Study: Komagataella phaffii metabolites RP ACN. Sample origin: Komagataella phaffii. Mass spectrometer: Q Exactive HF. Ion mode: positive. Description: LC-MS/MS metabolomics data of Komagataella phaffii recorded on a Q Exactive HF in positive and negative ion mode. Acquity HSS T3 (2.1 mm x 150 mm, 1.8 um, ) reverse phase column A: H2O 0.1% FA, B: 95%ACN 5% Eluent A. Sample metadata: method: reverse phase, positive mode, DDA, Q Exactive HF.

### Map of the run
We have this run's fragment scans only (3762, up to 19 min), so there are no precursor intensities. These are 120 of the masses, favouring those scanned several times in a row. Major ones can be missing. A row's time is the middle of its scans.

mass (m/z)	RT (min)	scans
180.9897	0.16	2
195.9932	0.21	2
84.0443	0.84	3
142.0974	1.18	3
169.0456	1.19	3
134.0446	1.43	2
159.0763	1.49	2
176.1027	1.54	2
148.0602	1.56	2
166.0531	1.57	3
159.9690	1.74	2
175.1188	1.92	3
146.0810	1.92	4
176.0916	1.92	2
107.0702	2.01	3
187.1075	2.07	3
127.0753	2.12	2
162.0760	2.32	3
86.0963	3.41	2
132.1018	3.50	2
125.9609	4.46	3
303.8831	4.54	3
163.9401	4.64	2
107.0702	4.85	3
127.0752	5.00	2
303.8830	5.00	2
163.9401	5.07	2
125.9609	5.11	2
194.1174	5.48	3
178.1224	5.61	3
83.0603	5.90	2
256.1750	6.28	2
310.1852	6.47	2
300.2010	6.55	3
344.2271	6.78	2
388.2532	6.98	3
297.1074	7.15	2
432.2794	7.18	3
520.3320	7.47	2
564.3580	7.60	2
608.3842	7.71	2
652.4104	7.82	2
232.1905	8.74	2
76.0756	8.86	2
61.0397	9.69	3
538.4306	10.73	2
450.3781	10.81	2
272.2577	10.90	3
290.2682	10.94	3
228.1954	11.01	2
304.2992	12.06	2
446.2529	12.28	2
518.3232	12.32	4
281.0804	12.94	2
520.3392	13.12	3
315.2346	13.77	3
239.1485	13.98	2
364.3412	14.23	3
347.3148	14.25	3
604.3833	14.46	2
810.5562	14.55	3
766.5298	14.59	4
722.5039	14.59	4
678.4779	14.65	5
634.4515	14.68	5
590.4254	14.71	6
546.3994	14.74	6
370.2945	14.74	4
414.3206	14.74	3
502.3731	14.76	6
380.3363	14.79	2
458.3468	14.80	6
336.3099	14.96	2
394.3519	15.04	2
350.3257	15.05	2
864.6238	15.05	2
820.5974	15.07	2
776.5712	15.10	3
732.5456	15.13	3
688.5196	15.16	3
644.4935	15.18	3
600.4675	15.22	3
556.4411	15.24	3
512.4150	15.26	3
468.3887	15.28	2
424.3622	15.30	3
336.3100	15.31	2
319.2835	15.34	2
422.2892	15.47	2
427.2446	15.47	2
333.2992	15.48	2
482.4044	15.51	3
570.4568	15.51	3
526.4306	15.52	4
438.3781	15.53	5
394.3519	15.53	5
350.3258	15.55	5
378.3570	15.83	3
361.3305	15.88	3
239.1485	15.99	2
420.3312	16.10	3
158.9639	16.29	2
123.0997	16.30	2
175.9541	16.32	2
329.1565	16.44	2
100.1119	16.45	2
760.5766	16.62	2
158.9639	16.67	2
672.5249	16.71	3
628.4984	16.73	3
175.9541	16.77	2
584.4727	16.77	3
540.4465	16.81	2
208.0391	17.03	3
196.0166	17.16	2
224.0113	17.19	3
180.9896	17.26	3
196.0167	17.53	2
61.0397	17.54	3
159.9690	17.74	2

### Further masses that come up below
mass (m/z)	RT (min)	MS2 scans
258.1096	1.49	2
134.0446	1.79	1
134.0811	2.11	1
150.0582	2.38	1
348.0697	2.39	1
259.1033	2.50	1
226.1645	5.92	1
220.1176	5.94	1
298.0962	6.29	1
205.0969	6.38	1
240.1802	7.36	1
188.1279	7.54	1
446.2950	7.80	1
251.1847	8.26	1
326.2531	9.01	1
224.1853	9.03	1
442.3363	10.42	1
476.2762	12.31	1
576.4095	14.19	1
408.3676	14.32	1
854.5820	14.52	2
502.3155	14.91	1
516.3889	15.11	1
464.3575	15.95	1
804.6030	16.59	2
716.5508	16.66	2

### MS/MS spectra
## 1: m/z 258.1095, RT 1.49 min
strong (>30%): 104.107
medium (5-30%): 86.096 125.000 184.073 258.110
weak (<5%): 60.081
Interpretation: [M]+ of Glycero-3-phosphocholine (C8H21NO6P); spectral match. C[N+](C)(C)CCOP(=O)(O)OCC(O)CO. Compound class: Lipids and lipid-like molecules / Glycerophospholipids.
Annotated peaks: 258.110 = C8H21NO6P+ (precursor); 184.073 = C5H15NO4P+ (C3H6O2 lost); 125.000 = C2H6O4P+; 104.107 = C5H14NO+; 86.096 = C5H12N+; 60.081 = C3H10N+

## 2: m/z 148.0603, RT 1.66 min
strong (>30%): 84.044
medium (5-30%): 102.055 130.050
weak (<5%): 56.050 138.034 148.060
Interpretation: Putatively glutamic acid (C5H9NO4, [M+H]+): NC(CCC(=O)O)C(=O)O. (Organic acids and derivatives > Carboxylic acids and derivatives).
Annotated peaks: 148.060 = C5H10NO4+ (precursor); 130.050 = C5H8NO3+ (H2O lost); 102.055 = C4H8NO2+ (CH2O2 lost); 84.044 = C4H6NO+ (CH2O2 + H2O lost); 56.050 = C3H6N+ (C2H4O4 lost)

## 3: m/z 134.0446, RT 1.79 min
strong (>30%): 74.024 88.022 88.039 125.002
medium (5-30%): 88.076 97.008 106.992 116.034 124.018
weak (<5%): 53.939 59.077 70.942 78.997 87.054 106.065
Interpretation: Aspartic acid, NC(CC(=O)O)C(=O)O; C4H7NO4, [M+H]+. No standard was run. Confidence 0.92. Class: Carboxylic acids and derivatives.
Annotated peaks: 116.034 = C4H6NO3+ (H2O lost); 88.039 = C3H6NO2+ (CH2O2 lost); 74.024 = C2H4NO2+ (C2H4O2 lost)
Chance of each structure for C4H7NO4 [M+H]+: Aspartic acid, NC(CC(=O)O)C(=O)O, p=92%; other, p=8%

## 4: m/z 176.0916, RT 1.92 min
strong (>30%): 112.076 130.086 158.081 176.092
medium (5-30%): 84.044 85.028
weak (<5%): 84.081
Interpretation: C7H13NO4, [M+H]+, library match (level 2). SMILES N(CC)C(CCC(=O)O)C(=O)O.
Annotated peaks: 176.092 = C7H14NO4+ (precursor); 158.081 = C7H12NO3+ (H2O lost); 130.086 = C6H12NO2+ (CH2O2 lost); 112.076 = C6H10NO+ (CH2O2 + H2O lost); 85.028 = C4H5O2+ (C3H9NO2 lost); 84.081 = C5H10N+ (C2H4O4 lost); 84.044 = C4H6NO+ (C3H8O3 lost)

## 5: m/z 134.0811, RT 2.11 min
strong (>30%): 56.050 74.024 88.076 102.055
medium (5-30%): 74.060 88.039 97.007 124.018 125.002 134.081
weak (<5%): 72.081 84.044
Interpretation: Likely 2-amino-4-methoxybutanoic acid, COCCC(N)C(=O)O (C5H11NO3, [M+H]+). Confidence 0.72. Class: Carboxylic acids and derivatives.
Annotated peaks: 134.081 = C5H12NO3+ (precursor); 102.055 = C4H8NO2+ (CH4O lost); 88.076 = C4H10NO+ (CH2O2 lost); 88.039 = C3H6NO2+ (C2H6O lost); 74.060 = C3H8NO+ (C2H4O2 lost); 74.024 = C2H4NO2+ (C3H8O lost); 72.081 = C4H10N+ (CH2O3 lost); 56.050 = C3H6N+ (C2H6O3 lost)
Chance of each structure for C5H11NO3 [M+H]+: 2-amino-4-methoxybutanoic acid, COCCC(N)C(=O)O, p=72%; O-methyl-threonine, COC(C)C(N)C(=O)O, p=5%; other, p=23%

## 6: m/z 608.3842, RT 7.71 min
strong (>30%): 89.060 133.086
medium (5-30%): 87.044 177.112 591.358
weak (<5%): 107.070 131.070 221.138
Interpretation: Level 3: C26H54O14 | [M+NH4]+ | HO-PEG13-OH or isomer | OCCOCCOCCOCCOCCOCCOCCOCCOCCOCCOCCOCCOCCO.
Annotated peaks: 221.138 = C10H21O5+; 177.112 = C8H17O4+; 133.086 = C6H13O3+; 89.060 = C4H9O2+; 87.044 = C4H7O2+

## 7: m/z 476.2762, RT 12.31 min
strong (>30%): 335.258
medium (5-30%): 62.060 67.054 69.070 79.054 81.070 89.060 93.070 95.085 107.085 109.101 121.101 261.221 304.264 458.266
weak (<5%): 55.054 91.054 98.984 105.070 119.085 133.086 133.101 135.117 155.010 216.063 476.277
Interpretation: LPE 18:3, C23H42NO7P, [M+H]+; lysophosphatidylethanolamine by its class-specific fragments.
Annotated peaks: 476.277 = C23H43NO7P+ (precursor); 458.266 = C23H41NO6P+ (H2O lost); 335.258 = C21H35O3+; 304.264 = C20H34NO+; 261.221 = C18H29O+; 135.117 = C10H15+; 121.101 = C9H13+; 119.085 = C9H11+; 109.101 = C8H13+; 107.085 = C8H11+; 98.984 = H4O4P+; 95.085 = C7H11+; 93.070 = C7H9+; 89.060 = C4H9O2+; 81.070 = C6H9+; 79.054 = C6H7+; 69.070 = C5H9+; 67.054 = C5H7+; 62.060 = C2H8NO+

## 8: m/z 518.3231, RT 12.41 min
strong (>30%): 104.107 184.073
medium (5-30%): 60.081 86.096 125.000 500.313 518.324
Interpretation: LPC 18:3, C26H48NO7P, [M+H]+; lysophosphatidylcholine by its class-specific fragments.
Annotated peaks: 518.324 = C26H49NO7P+ (precursor); 500.313 = C26H47NO6P+ (H2O lost); 184.073 = C5H15NO4P+; 125.000 = C2H6O4P+; 104.107 = C5H14NO+; 86.096 = C5H12N+; 60.081 = C3H10N+

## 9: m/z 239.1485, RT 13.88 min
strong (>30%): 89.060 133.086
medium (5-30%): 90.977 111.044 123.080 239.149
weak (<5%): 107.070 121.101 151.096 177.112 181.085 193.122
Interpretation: [M+H]+ of C10H22O6; probably pentaethylene glycol, OCCOCCOCCOCCOCCO or a near isomer. Confidence 0.79. Class: Organooxygen compounds.
Annotated peaks: 239.149 = C10H23O6+ (precursor); 177.112 = C8H17O4+ (C2H6O2 lost); 133.086 = C6H13O3+; 123.080 = C8H11O+; 111.044 = C6H7O2+; 107.070 = C4H11O3+; 89.060 = C4H9O2+
Chance of each structure for C10H22O6 [M+H]+: pentaethylene glycol, OCCOCCOCCOCCOCCO, p=43%; other, p=57%

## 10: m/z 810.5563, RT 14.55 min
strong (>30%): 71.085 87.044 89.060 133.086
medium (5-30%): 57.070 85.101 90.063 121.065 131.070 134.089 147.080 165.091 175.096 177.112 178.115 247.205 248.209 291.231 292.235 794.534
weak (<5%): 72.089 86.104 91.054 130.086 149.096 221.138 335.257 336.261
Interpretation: Tentatively CCCCCCCCCc1ccc(OCCOCCOCCOCCOCCOCCOCCOCCOCCOCCOCCOCCOCCO)cc1 or a related isomer (C41H76O14, [M+NH4]+). Confidence 0.52.
Annotated peaks: 291.231 = C19H31O2+; 247.205 = C17H27O+; 221.138 = C10H21O5+; 177.112 = C8H17O4+; 175.096 = C8H15O4+; 165.091 = C10H13O2+; 147.080 = C10H11O+; 133.086 = C6H13O3+; 131.070 = C6H11O3+; 121.065 = C8H9O+; 91.054 = C7H7+; 89.060 = C4H9O2+; 87.044 = C4H7O2+; 85.101 = C6H13+; 71.085 = C5H11+; 57.070 = C4H9+
Chance of each structure for C41H76O14 [M+NH4]+: CCCCCCCCCc1ccc(OCCOCCOCCOCCOCCOCCOCCOCCOCCOCCOCCOCCOCCO)cc1, p=23%; CCCCCCC(C)(C)c1ccc(OCCOCCOCCOCCOCCOCCOCCOCCOCCOCCOCCOCCOCCO)cc1, p=5%; CCC(C)CCC(CC)c1ccc(OCCOCCOCCOCCOCCOCCOCCOCCOCCOCCOCCOCCOCCO)cc1, p=5%; CCCCCC(C)(CC)c1ccc(OCCOCCOCCOCCOCCOCCOCCOCCOCCOCCOCCOCCOCCO)cc1, p=3%; other, p=64%

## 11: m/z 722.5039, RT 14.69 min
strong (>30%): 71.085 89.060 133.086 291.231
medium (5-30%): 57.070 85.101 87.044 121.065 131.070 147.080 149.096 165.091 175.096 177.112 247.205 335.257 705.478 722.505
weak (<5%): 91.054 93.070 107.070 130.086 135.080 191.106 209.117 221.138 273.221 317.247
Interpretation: Tentatively CCCCCCCCCc1ccc(OCCOCCOCCOCCOCCOCCOCCOCCOCCOCCOCCO)cc1 or a related isomer (C37H68O12, [M+NH4]+). Confidence 0.52. Class: Phenol ethers.
Annotated peaks: 722.505 = C37H72NO12+ (precursor); 705.478 = C37H69O12+ (NH3 lost); 335.257 = C21H35O3+; 291.231 = C19H31O2+; 273.221 = C19H29O+; 247.205 = C17H27O+; 221.138 = C10H21O5+; 177.112 = C8H17O4+; 175.096 = C8H15O4+; 165.091 = C10H13O2+; 149.096 = C10H13O+; 147.080 = C10H11O+; 133.086 = C6H13O3+; 131.070 = C6H11O3+; 121.065 = C8H9O+; 91.054 = C7H7+; 89.060 = C4H9O2+; 87.044 = C4H7O2+; 85.101 = C6H13+; 71.085 = C5H11+; 57.070 = C4H9+
Chance of each structure for C37H68O12 [M+NH4]+: CCCCCCCCCc1ccc(OCCOCCOCCOCCOCCOCCOCCOCCOCCOCCOCCO)cc1, p=37%; CCCCCCC(C)(C)c1ccc(OCCOCCOCCOCCOCCOCCOCCOCCOCCOCCOCCO)cc1, p=11%; CCC(C)CCC(CC)c1ccc(OCCOCCOCCOCCOCCOCCOCCOCCOCCOCCOCCO)cc1, p=6%; other, p=46%

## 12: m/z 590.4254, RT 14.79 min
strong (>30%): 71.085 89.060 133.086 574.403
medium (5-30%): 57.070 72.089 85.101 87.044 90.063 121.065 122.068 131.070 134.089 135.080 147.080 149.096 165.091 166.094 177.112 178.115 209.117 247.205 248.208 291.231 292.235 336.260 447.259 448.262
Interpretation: Tentatively CCCCCCCCCc1ccc(OCCOCCOCCOCCOCCOCCOCCOCCO)cc1 or a related isomer (C31H56O9, [M+NH4]+). Confidence 0.52. Class: Phenol ethers.
Annotated peaks: 447.259 = C22H39O9+; 291.231 = C19H31O2+; 247.205 = C17H27O+; 209.117 = C12H17O3+; 165.091 = C10H13O2+; 149.096 = C10H13O+; 147.080 = C10H11O+; 135.080 = C9H11O+; 131.070 = C6H11O3+; 121.065 = C8H9O+; 87.044 = C4H7O2+; 85.101 = C6H13+; 71.085 = C5H11+; 57.070 = C4H9+
Chance of each structure for C31H56O9 [M+NH4]+: CCCCCCCCCc1ccc(OCCOCCOCCOCCOCCOCCOCCOCCO)cc1, p=42%; CCCCCCC(C)(C)c1ccc(OCCOCCOCCOCCOCCOCCOCCOCCO)cc1, p=7%; CCC(C)CCC(CC)c1ccc(OCCOCCOCCOCCOCCOCCOCCOCCO)cc1, p=3%; other, p=48%

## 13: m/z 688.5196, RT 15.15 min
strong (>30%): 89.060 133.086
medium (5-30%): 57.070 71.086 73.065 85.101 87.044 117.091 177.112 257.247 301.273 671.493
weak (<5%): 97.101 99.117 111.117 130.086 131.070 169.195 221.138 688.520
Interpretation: Tentatively CCCCCCCCCCCCOCCOCCOCCOCCOCCOCCOCCOCCOCCOCCOCCO or a related isomer (C34H70O12, [M+NH4]+). Confidence 0.56. Class: Organooxygen compounds.
Annotated peaks: 688.520 = C34H74NO12+ (precursor); 671.493 = C34H71O12+ (NH3 lost); 301.273 = C18H37O3+; 257.247 = C16H33O2+; 221.138 = C10H21O5+; 177.112 = C8H17O4+; 133.086 = C6H13O3+; 117.091 = C6H13O2+; 97.101 = C7H13+; 89.060 = C4H9O2+; 87.044 = C4H7O2+; 85.101 = C6H13+; 73.065 = C4H9O+; 71.086 = C5H11+; 57.070 = C4H9+

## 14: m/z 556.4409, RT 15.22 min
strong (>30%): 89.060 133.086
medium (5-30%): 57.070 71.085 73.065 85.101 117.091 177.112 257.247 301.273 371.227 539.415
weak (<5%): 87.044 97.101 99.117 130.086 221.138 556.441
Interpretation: [M+NH4]+ of C28H58O9; probably Octaethylene glycol monododecyl ether, CCCCCCCCCCCCOCCOCCOCCOCCOCCOCCOCCOCCO or a near isomer. Confidence 0.73. Class: Organooxygen compounds.
Annotated peaks: 556.441 = C28H62NO9+ (precursor); 539.415 = C28H59O9+ (NH3 lost); 371.227 = C16H35O9+; 301.273 = C18H37O3+; 257.247 = C16H33O2+; 177.112 = C8H17O4+; 133.086 = C6H13O3+; 117.091 = C6H13O2+; 97.101 = C7H13+; 89.060 = C4H9O2+; 85.101 = C6H13+; 73.065 = C4H9O+; 71.085 = C5H11+; 57.070 = C4H9+

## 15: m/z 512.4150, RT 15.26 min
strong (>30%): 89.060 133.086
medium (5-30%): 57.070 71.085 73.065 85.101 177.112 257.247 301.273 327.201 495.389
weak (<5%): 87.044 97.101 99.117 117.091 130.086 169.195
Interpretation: Tentatively Dodecylheptaglycol, CCCCCCCCCCCCOCCOCCOCCOCCOCCOCCOCCO or a related isomer (C26H54O8, [M+NH4]+). Confidence 0.53. Class: Organooxygen compounds.
Annotated peaks: 495.389 = C26H55O8+ (NH3 lost); 327.201 = C14H31O8+; 257.247 = C16H33O2+; 177.112 = C8H17O4+; 133.086 = C6H13O3+; 117.091 = C6H13O2+; 89.060 = C4H9O2+; 85.101 = C6H13+; 73.065 = C4H9O+; 71.085 = C5H11+; 57.070 = C4H9+

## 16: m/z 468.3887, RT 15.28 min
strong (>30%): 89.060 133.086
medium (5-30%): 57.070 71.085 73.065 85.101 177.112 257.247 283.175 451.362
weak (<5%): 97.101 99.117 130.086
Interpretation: Tentatively Hexaethylene glycol monododecyl ether, CCCCCCCCCCCCOCCOCCOCCOCCOCCOCCO or a related isomer (C24H50O7, [M+NH4]+). Confidence 0.57. Class: Organooxygen compounds.
Annotated peaks: 451.362 = C24H51O7+ (NH3 lost); 283.175 = C12H27O7+; 257.247 = C16H33O2+; 85.101 = C6H13+; 73.065 = C4H9O+; 71.085 = C5H11+; 57.070 = C4H9+

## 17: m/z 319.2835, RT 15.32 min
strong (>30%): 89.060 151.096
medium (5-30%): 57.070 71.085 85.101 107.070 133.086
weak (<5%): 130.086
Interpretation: [M+H]+ of Triethylene Glycol Monododecyl Ether (C18H38O4); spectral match. CCCCCCCCCCCCOCCOCCOCCO Branching and double-bond position are not determined by this spectrum.
Annotated peaks: 151.096 = C6H15O4+; 107.070 = C4H11O3+; 85.101 = C6H13+; 71.085 = C5H11+; 57.070 = C4H9+

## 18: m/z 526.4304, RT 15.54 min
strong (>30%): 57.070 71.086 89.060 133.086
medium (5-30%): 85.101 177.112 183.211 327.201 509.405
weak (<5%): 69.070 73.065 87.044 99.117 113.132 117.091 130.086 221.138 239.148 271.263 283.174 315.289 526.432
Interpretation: Tentatively CCCCCCCCCCCCCOCCOCCOCCOCCOCCOCCOCCO or a related isomer (C27H56O8, [M+NH4]+). Confidence 0.69. Class: Organooxygen compounds.
Annotated peaks: 526.432 = C27H60NO8+ (precursor); 509.405 = C27H57O8+ (NH3 lost); 327.201 = C14H31O8+; 271.263 = C17H35O2+; 239.148 = C10H23O6+; 183.211 = C13H27+; 99.117 = C7H15+; 87.044 = C4H7O2+; 85.101 = C6H13+; 71.086 = C5H11+; 57.070 = C4H9+

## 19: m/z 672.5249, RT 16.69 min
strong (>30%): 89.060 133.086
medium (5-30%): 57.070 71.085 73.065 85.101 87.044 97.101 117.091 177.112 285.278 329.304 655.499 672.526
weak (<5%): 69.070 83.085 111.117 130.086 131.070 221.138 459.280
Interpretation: Tentatively CCCCCCCCCCCCCCOCCOCCOCCOCCOCCOCCOCCOCCOCCOCCO or a related isomer (C34H70O11, [M+NH4]+). Confidence 0.59. Class: Organooxygen compounds.
Annotated peaks: 672.526 = C34H74NO11+ (precursor); 655.499 = C34H71O11+ (NH3 lost); 329.304 = C20H41O3+; 285.278 = C18H37O2+; 177.112 = C8H17O4+; 133.086 = C6H13O3+; 117.091 = C6H13O2+; 97.101 = C7H13+; 89.060 = C4H9O2+; 87.044 = C4H7O2+; 85.101 = C6H13+; 83.085 = C6H11+; 73.065 = C4H9O+; 71.085 = C5H11+; 57.070 = C4H9+

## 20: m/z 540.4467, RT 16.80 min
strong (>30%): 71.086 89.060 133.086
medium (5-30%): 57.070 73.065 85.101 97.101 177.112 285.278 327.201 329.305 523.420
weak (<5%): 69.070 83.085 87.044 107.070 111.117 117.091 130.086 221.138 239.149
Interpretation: Tentatively CCCCCCCCCCCCCCOCCOCCOCCOCCOCCOCCOCCO or a related isomer (C28H58O8, [M+NH4]+). Confidence 0.53. Class: Organooxygen compounds.
Annotated peaks: 523.420 = C28H59O8+ (NH3 lost); 327.201 = C14H31O8+; 285.278 = C18H37O2+; 117.091 = C6H13O2+; 97.101 = C7H13+; 85.101 = C6H13+; 83.085 = C6H11+; 73.065 = C4H9O+; 71.086 = C5H11+; 57.070 = C4H9+

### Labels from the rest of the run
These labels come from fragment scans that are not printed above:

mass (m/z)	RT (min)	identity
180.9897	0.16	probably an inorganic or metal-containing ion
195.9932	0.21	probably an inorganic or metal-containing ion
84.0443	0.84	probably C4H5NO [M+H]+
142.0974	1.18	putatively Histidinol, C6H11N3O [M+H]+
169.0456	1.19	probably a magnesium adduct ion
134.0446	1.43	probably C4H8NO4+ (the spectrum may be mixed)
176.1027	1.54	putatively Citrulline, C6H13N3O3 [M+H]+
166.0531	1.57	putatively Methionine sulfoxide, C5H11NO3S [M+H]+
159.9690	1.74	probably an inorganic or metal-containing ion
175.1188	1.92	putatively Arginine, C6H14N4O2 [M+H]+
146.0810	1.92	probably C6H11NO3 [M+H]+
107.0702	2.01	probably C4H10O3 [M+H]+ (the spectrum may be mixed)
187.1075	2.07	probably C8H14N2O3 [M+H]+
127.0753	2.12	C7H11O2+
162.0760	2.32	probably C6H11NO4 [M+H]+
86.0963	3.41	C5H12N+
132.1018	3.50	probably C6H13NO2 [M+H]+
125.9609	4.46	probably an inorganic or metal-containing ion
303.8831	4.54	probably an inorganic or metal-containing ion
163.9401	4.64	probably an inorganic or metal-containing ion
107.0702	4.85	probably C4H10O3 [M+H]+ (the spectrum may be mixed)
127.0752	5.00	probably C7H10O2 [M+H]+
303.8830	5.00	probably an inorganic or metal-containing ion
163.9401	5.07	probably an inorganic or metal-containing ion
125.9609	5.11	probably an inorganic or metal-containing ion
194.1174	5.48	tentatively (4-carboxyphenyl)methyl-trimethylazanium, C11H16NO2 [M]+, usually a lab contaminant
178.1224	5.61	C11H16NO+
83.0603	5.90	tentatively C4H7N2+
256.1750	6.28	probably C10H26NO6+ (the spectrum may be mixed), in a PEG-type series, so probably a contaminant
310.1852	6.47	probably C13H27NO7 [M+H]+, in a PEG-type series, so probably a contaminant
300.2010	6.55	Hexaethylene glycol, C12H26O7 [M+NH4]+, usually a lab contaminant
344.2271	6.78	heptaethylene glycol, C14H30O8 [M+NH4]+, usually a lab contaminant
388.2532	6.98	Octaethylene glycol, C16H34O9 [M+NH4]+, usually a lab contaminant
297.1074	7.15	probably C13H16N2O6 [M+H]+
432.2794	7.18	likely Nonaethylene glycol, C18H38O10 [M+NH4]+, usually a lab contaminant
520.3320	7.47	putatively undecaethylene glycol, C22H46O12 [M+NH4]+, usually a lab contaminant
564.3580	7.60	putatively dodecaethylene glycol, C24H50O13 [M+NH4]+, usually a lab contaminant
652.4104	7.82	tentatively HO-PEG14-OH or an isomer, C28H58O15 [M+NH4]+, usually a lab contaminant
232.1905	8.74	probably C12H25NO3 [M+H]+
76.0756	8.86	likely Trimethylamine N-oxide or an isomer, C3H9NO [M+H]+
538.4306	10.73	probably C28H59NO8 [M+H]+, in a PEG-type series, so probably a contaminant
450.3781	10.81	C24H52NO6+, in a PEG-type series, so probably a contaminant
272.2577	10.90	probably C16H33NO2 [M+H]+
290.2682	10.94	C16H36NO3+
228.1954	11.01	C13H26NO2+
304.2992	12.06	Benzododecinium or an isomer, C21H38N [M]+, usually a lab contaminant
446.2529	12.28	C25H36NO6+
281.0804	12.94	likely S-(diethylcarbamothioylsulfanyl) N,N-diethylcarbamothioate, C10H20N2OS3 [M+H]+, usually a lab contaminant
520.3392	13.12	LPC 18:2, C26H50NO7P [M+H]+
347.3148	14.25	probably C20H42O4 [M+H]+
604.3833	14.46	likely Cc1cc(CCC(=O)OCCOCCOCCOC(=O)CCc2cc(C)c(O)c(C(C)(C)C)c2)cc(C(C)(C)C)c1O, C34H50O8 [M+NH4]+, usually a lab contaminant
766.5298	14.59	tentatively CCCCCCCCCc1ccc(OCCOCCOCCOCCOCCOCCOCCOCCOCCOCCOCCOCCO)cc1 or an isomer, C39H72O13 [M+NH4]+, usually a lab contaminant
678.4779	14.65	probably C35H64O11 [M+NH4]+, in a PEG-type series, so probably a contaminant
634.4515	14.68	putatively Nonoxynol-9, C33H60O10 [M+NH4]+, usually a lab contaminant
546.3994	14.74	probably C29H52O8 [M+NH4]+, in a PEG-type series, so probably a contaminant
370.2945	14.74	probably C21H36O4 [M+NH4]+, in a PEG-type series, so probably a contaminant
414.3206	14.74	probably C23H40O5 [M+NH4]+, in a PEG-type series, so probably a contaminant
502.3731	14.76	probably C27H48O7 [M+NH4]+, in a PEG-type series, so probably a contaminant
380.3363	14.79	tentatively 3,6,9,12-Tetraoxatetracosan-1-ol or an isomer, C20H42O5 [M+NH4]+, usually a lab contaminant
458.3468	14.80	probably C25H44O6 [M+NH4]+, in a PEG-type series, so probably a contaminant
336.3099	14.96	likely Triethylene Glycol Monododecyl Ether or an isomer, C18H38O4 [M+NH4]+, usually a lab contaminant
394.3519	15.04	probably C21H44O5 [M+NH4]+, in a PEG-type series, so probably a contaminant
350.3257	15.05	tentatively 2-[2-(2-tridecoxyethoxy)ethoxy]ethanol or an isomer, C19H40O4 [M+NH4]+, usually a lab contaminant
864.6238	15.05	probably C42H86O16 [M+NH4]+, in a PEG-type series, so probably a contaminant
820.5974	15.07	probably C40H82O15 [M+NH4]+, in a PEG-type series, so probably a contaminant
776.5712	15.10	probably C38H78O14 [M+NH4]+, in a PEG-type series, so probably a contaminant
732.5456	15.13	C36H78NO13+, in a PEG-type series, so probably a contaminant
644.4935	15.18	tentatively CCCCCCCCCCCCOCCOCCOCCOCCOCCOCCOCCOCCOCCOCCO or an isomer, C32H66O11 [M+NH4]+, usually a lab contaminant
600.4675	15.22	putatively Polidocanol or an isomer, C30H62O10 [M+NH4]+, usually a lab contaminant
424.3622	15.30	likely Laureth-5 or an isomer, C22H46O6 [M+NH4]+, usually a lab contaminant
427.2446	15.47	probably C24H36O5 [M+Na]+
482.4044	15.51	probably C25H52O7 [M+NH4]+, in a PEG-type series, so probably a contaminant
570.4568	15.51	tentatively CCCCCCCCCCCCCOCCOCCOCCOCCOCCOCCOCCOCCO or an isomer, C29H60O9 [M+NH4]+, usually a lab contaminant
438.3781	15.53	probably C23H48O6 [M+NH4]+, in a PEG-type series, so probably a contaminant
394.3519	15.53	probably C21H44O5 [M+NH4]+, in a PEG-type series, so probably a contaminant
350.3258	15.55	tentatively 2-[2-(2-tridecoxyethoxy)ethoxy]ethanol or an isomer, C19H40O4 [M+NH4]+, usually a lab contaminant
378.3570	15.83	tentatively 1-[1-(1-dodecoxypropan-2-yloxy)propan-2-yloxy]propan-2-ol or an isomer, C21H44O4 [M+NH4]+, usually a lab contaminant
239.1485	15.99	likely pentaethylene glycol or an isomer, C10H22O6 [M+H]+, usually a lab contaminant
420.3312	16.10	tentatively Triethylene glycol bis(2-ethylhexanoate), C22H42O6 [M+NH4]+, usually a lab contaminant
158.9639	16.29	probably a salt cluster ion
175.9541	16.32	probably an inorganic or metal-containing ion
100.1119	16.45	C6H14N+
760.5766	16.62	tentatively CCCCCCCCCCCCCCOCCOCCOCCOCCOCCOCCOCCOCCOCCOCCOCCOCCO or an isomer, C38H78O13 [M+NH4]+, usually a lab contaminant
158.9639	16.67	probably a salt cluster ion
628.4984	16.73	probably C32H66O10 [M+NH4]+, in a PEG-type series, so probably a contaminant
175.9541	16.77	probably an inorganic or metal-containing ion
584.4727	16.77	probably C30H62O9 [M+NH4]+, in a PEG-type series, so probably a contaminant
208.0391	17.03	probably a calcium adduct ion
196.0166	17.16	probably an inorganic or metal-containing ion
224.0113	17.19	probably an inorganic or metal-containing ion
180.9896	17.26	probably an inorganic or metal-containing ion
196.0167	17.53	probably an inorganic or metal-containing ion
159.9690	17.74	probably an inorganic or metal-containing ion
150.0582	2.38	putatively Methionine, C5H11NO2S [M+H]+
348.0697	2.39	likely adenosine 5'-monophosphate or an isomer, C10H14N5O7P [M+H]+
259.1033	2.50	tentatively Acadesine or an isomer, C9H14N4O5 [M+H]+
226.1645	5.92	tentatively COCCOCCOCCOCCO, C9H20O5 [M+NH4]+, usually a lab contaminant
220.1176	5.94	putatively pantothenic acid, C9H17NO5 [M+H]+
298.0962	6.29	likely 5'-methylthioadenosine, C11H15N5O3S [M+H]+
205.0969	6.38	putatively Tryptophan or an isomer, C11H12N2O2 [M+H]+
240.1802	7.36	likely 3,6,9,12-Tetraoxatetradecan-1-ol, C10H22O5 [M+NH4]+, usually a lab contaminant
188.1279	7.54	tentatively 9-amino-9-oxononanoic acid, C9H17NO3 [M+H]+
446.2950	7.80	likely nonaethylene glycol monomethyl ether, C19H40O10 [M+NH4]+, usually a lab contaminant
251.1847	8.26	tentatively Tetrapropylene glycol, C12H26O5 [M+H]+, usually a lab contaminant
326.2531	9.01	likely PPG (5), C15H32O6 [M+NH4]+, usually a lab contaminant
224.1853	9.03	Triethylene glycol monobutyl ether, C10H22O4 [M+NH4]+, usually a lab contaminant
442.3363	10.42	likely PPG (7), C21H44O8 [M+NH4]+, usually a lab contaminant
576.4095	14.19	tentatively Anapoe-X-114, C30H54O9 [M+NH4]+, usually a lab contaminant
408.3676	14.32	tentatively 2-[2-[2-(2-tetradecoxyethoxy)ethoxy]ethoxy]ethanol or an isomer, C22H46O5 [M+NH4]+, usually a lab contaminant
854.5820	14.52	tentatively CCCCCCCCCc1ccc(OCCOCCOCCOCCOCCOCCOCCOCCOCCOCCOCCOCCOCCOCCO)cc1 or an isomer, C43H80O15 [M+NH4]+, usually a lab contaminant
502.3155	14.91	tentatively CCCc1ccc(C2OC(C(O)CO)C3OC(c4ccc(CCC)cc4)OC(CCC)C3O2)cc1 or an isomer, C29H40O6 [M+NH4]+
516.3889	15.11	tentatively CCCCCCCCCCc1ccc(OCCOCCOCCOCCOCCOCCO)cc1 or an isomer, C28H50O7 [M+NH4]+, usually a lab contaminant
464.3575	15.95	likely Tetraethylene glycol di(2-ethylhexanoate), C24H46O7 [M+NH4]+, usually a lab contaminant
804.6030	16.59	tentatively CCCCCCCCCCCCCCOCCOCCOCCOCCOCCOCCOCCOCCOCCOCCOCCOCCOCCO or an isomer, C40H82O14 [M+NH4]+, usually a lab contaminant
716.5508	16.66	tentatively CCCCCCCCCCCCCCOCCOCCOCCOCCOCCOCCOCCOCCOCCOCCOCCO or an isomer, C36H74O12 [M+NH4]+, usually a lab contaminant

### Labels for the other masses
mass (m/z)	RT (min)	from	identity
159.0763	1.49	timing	probably [M+H-NH3]+ of the molecule that gives 176.1027 (putatively Citrulline)
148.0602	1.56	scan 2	putatively glutamic acid, C5H9NO4 [M+H]+
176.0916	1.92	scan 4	putatively CCNC(CCC(=O)O)C(=O)O, C7H13NO4 [M+H]+
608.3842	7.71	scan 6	tentatively HO-PEG13-OH or an isomer, C26H54O14 [M+NH4]+, usually a lab contaminant
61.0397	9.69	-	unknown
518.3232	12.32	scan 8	LPC 18:3, C26H48NO7P [M+H]+
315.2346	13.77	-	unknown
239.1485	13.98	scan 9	likely pentaethylene glycol or an isomer, C10H22O6 [M+H]+, usually a lab contaminant
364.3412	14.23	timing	probably [M+NH4]+ of the molecule that gives 347.3148 (C20H42O4)
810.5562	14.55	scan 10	tentatively CCCCCCCCCc1ccc(OCCOCCOCCOCCOCCOCCOCCOCCOCCOCCOCCOCCOCCO)cc1 or an isomer, C41H76O14 [M+NH4]+, usually a lab contaminant
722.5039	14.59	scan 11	tentatively CCCCCCCCCc1ccc(OCCOCCOCCOCCOCCOCCOCCOCCOCCOCCOCCO)cc1 or an isomer, C37H68O12 [M+NH4]+, usually a lab contaminant
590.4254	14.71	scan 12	tentatively CCCCCCCCCc1ccc(OCCOCCOCCOCCOCCOCCOCCOCCO)cc1 or an isomer, C31H56O9 [M+NH4]+, usually a lab contaminant
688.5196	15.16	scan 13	tentatively CCCCCCCCCCCCOCCOCCOCCOCCOCCOCCOCCOCCOCCOCCOCCO or an isomer, C34H70O12 [M+NH4]+, usually a lab contaminant
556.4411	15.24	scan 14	likely Octaethylene glycol monododecyl ether or an isomer, C28H58O9 [M+NH4]+, usually a lab contaminant
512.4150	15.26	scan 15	tentatively Dodecylheptaglycol or an isomer, C26H54O8 [M+NH4]+, usually a lab contaminant
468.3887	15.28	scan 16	tentatively Hexaethylene glycol monododecyl ether or an isomer, C24H50O7 [M+NH4]+, usually a lab contaminant
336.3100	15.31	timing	probably [M+NH4]+ of the molecule that gives 319.2835 (putatively Triethylene Glycol Monododecyl Ether or an isomer), usually a lab contaminant
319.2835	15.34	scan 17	putatively Triethylene Glycol Monododecyl Ether or an isomer, C18H38O4 [M+H]+, usually a lab contaminant
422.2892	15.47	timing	probably [M+NH4]+ of the molecule that gives 427.2446 (C24H36O5)
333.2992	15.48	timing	probably [M+H]+ of the molecule that gives 350.3258 (tentatively 2-[2-(2-tridecoxyethoxy)ethoxy]ethanol or an isomer), usually a lab contaminant
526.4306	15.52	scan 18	tentatively CCCCCCCCCCCCCOCCOCCOCCOCCOCCOCCOCCO or an isomer, C27H56O8 [M+NH4]+, usually a lab contaminant
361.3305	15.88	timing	probably [M+H]+ of the molecule that gives 378.3570 (C21H44O4), usually a lab contaminant
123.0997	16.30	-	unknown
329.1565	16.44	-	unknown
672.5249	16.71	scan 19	tentatively CCCCCCCCCCCCCCOCCOCCOCCOCCOCCOCCOCCOCCOCCOCCO or an isomer, C34H70O11 [M+NH4]+, usually a lab contaminant
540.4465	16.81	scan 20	tentatively CCCCCCCCCCCCCCOCCOCCOCCOCCOCCOCCOCCO or an isomer, C28H58O8 [M+NH4]+, usually a lab contaminant
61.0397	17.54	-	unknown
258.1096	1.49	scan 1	putatively Glycero-3-phosphocholine, C8H21NO6P [M]+
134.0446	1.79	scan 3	Aspartic acid, C4H7NO4 [M+H]+
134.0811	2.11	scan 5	likely 2-amino-4-methoxybutanoic acid, C5H11NO3 [M+H]+
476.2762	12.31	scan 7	LPE 18:3, C23H42NO7P [M+H]+

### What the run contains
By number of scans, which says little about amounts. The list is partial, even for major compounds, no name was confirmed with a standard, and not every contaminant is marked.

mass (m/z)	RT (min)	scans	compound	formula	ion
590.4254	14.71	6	tentatively CCCCCCCCCc1ccc(OCCOCCOCCOCCOCCOCCOCCOCCO)cc1 or an isomer, usually a lab contaminant	C31H56O9	[M+NH4]+
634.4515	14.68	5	putatively Nonoxynol-9, usually a lab contaminant	C33H60O10	[M+NH4]+
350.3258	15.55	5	tentatively 2-[2-(2-tridecoxyethoxy)ethoxy]ethanol or an isomer, usually a lab contaminant	C19H40O4	[M+NH4]+
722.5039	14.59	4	tentatively CCCCCCCCCc1ccc(OCCOCCOCCOCCOCCOCCOCCOCCOCCOCCOCCO)cc1 or an isomer, usually a lab contaminant	C37H68O12	[M+NH4]+
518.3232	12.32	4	LPC 18:3	C26H48NO7P	[M+H]+
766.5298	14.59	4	tentatively CCCCCCCCCc1ccc(OCCOCCOCCOCCOCCOCCOCCOCCOCCOCCOCCOCCO)cc1 or an isomer, usually a lab contaminant	C39H72O13	[M+NH4]+
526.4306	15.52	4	tentatively CCCCCCCCCCCCCOCCOCCOCCOCCOCCOCCOCCO or an isomer, usually a lab contaminant	C27H56O8	[M+NH4]+
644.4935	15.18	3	tentatively CCCCCCCCCCCCOCCOCCOCCOCCOCCOCCOCCOCCOCCOCCO or an isomer, usually a lab contaminant	C32H66O11	[M+NH4]+
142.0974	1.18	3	putatively Histidinol	C6H11N3O	[M+H]+
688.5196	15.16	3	tentatively CCCCCCCCCCCCOCCOCCOCCOCCOCCOCCOCCOCCOCCOCCOCCO or an isomer, usually a lab contaminant	C34H70O12	[M+NH4]+
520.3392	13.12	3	LPC 18:2	C26H50NO7P	[M+H]+
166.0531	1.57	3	putatively Methionine sulfoxide	C5H11NO3S	[M+H]+
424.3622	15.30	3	likely Laureth-5 or an isomer, usually a lab contaminant	C22H46O6	[M+NH4]+
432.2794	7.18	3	likely Nonaethylene glycol, usually a lab contaminant	C18H38O10	[M+NH4]+
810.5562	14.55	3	tentatively CCCCCCCCCc1ccc(OCCOCCOCCOCCOCCOCCOCCOCCOCCOCCOCCOCCOCCO)cc1 or an isomer, usually a lab contaminant	C41H76O14	[M+NH4]+
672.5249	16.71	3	tentatively CCCCCCCCCCCCCCOCCOCCOCCOCCOCCOCCOCCOCCOCCOCCO or an isomer, usually a lab contaminant	C34H70O11	[M+NH4]+
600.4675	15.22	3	putatively Polidocanol or an isomer, usually a lab contaminant	C30H62O10	[M+NH4]+
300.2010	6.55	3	Hexaethylene glycol, usually a lab contaminant	C12H26O7	[M+NH4]+
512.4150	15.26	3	tentatively Dodecylheptaglycol or an isomer, usually a lab contaminant	C26H54O8	[M+NH4]+
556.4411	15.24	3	likely Octaethylene glycol monododecyl ether or an isomer, usually a lab contaminant	C28H58O9	[M+NH4]+
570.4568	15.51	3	tentatively CCCCCCCCCCCCCOCCOCCOCCOCCOCCOCCOCCOCCO or an isomer, usually a lab contaminant	C29H60O9	[M+NH4]+
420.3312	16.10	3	tentatively Triethylene glycol bis(2-ethylhexanoate), usually a lab contaminant	C22H42O6	[M+NH4]+
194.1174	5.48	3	tentatively (4-carboxyphenyl)methyl-trimethylazanium, usually a lab contaminant	C11H16NO2	[M]+
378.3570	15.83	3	tentatively 1-[1-(1-dodecoxypropan-2-yloxy)propan-2-yloxy]propan-2-ol or an isomer, usually a lab contaminant	C21H44O4	[M+NH4]+
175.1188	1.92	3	putatively Arginine	C6H14N4O2	[M+H]+
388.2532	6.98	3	Octaethylene glycol, usually a lab contaminant	C16H34O9	[M+NH4]+
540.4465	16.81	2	tentatively CCCCCCCCCCCCCCOCCOCCOCCOCCOCCOCCOCCO or an isomer, usually a lab contaminant	C28H58O8	[M+NH4]+
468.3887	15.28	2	tentatively Hexaethylene glycol monododecyl ether or an isomer, usually a lab contaminant	C24H50O7	[M+NH4]+
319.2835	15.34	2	putatively Triethylene Glycol Monododecyl Ether or an isomer, usually a lab contaminant	C18H38O4	[M+H]+
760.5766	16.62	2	tentatively CCCCCCCCCCCCCCOCCOCCOCCOCCOCCOCCOCCOCCOCCOCCOCCOCCO or an isomer, usually a lab contaminant	C38H78O13	[M+NH4]+
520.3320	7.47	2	putatively undecaethylene glycol, usually a lab contaminant	C22H46O12	[M+NH4]+
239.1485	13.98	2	likely pentaethylene glycol or an isomer, usually a lab contaminant	C10H22O6	[M+H]+
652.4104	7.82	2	tentatively HO-PEG14-OH or an isomer, usually a lab contaminant	C28H58O15	[M+NH4]+
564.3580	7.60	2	putatively dodecaethylene glycol, usually a lab contaminant	C24H50O13	[M+NH4]+
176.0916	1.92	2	putatively CCNC(CCC(=O)O)C(=O)O	C7H13NO4	[M+H]+
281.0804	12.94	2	likely S-(diethylcarbamothioylsulfanyl) N,N-diethylcarbamothioate, usually a lab contaminant	C10H20N2OS3	[M+H]+
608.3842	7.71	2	tentatively HO-PEG13-OH or an isomer, usually a lab contaminant	C26H54O14	[M+NH4]+
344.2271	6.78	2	heptaethylene glycol, usually a lab contaminant	C14H30O8	[M+NH4]+
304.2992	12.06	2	Benzododecinium or an isomer, usually a lab contaminant	C21H38N	[M]+
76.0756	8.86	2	likely Trimethylamine N-oxide or an isomer	C3H9NO	[M+H]+
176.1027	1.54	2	putatively Citrulline	C6H13N3O3	[M+H]+
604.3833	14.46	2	likely Cc1cc(CCC(=O)OCCOCCOCCOC(=O)CCc2cc(C)c(O)c(C(C)(C)C)c2)cc(C(C)(C)C)c1O, usually a lab contaminant	C34H50O8	[M+NH4]+
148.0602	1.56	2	putatively glutamic acid	C5H9NO4	[M+H]+
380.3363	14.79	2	tentatively 3,6,9,12-Tetraoxatetracosan-1-ol or an isomer, usually a lab contaminant	C20H42O5	[M+NH4]+
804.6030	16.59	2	tentatively CCCCCCCCCCCCCCOCCOCCOCCOCCOCCOCCOCCOCCOCCOCCOCCOCCOCCO or an isomer, usually a lab contaminant	C40H82O14	[M+NH4]+
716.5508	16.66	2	tentatively CCCCCCCCCCCCCCOCCOCCOCCOCCOCCOCCOCCOCCOCCOCCOCCO or an isomer, usually a lab contaminant	C36H74O12	[M+NH4]+
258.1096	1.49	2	putatively Glycero-3-phosphocholine	C8H21NO6P	[M]+
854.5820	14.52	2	tentatively CCCCCCCCCc1ccc(OCCOCCOCCOCCOCCOCCOCCOCCOCCOCCOCCOCCOCCOCCO)cc1 or an isomer, usually a lab contaminant	C43H80O15	[M+NH4]+
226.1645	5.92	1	tentatively COCCOCCOCCOCCO, usually a lab contaminant	C9H20O5	[M+NH4]+
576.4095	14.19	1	tentatively Anapoe-X-114, usually a lab contaminant	C30H54O9	[M+NH4]+
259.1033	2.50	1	tentatively Acadesine or an isomer	C9H14N4O5	[M+H]+
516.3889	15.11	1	tentatively CCCCCCCCCCc1ccc(OCCOCCOCCOCCOCCOCCO)cc1 or an isomer, usually a lab contaminant	C28H50O7	[M+NH4]+
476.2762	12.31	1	LPE 18:3	C23H42NO7P	[M+H]+
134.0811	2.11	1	likely 2-amino-4-methoxybutanoic acid	C5H11NO3	[M+H]+
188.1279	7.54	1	tentatively 9-amino-9-oxononanoic acid	C9H17NO3	[M+H]+
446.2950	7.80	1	likely nonaethylene glycol monomethyl ether, usually a lab contaminant	C19H40O10	[M+NH4]+
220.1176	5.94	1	putatively pantothenic acid	C9H17NO5	[M+H]+
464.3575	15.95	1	likely Tetraethylene glycol di(2-ethylhexanoate), usually a lab contaminant	C24H46O7	[M+NH4]+
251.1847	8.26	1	tentatively Tetrapropylene glycol, usually a lab contaminant	C12H26O5	[M+H]+
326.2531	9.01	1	likely PPG (5), usually a lab contaminant	C15H32O6	[M+NH4]+
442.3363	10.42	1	likely PPG (7), usually a lab contaminant	C21H44O8	[M+NH4]+
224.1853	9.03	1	Triethylene glycol monobutyl ether, usually a lab contaminant	C10H22O4	[M+NH4]+
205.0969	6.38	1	putatively Tryptophan or an isomer	C11H12N2O2	[M+H]+
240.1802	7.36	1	likely 3,6,9,12-Tetraoxatetradecan-1-ol, usually a lab contaminant	C10H22O5	[M+NH4]+
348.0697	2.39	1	likely adenosine 5'-monophosphate or an isomer	C10H14N5O7P	[M+H]+
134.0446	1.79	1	Aspartic acid	C4H7NO4	[M+H]+
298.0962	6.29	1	likely 5'-methylthioadenosine	C11H15N5O3S	[M+H]+
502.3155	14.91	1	tentatively CCCc1ccc(C2OC(C(O)CO)C3OC(c4ccc(CCC)cc4)OC(CCC)C3O2)cc1 or an isomer	C29H40O6	[M+NH4]+
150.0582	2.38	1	putatively Methionine	C5H11NO2S	[M+H]+
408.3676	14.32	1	tentatively 2-[2-[2-(2-tetradecoxyethoxy)ethoxy]ethoxy]ethanol or an isomer, usually a lab contaminant	C22H46O5	[M+NH4]+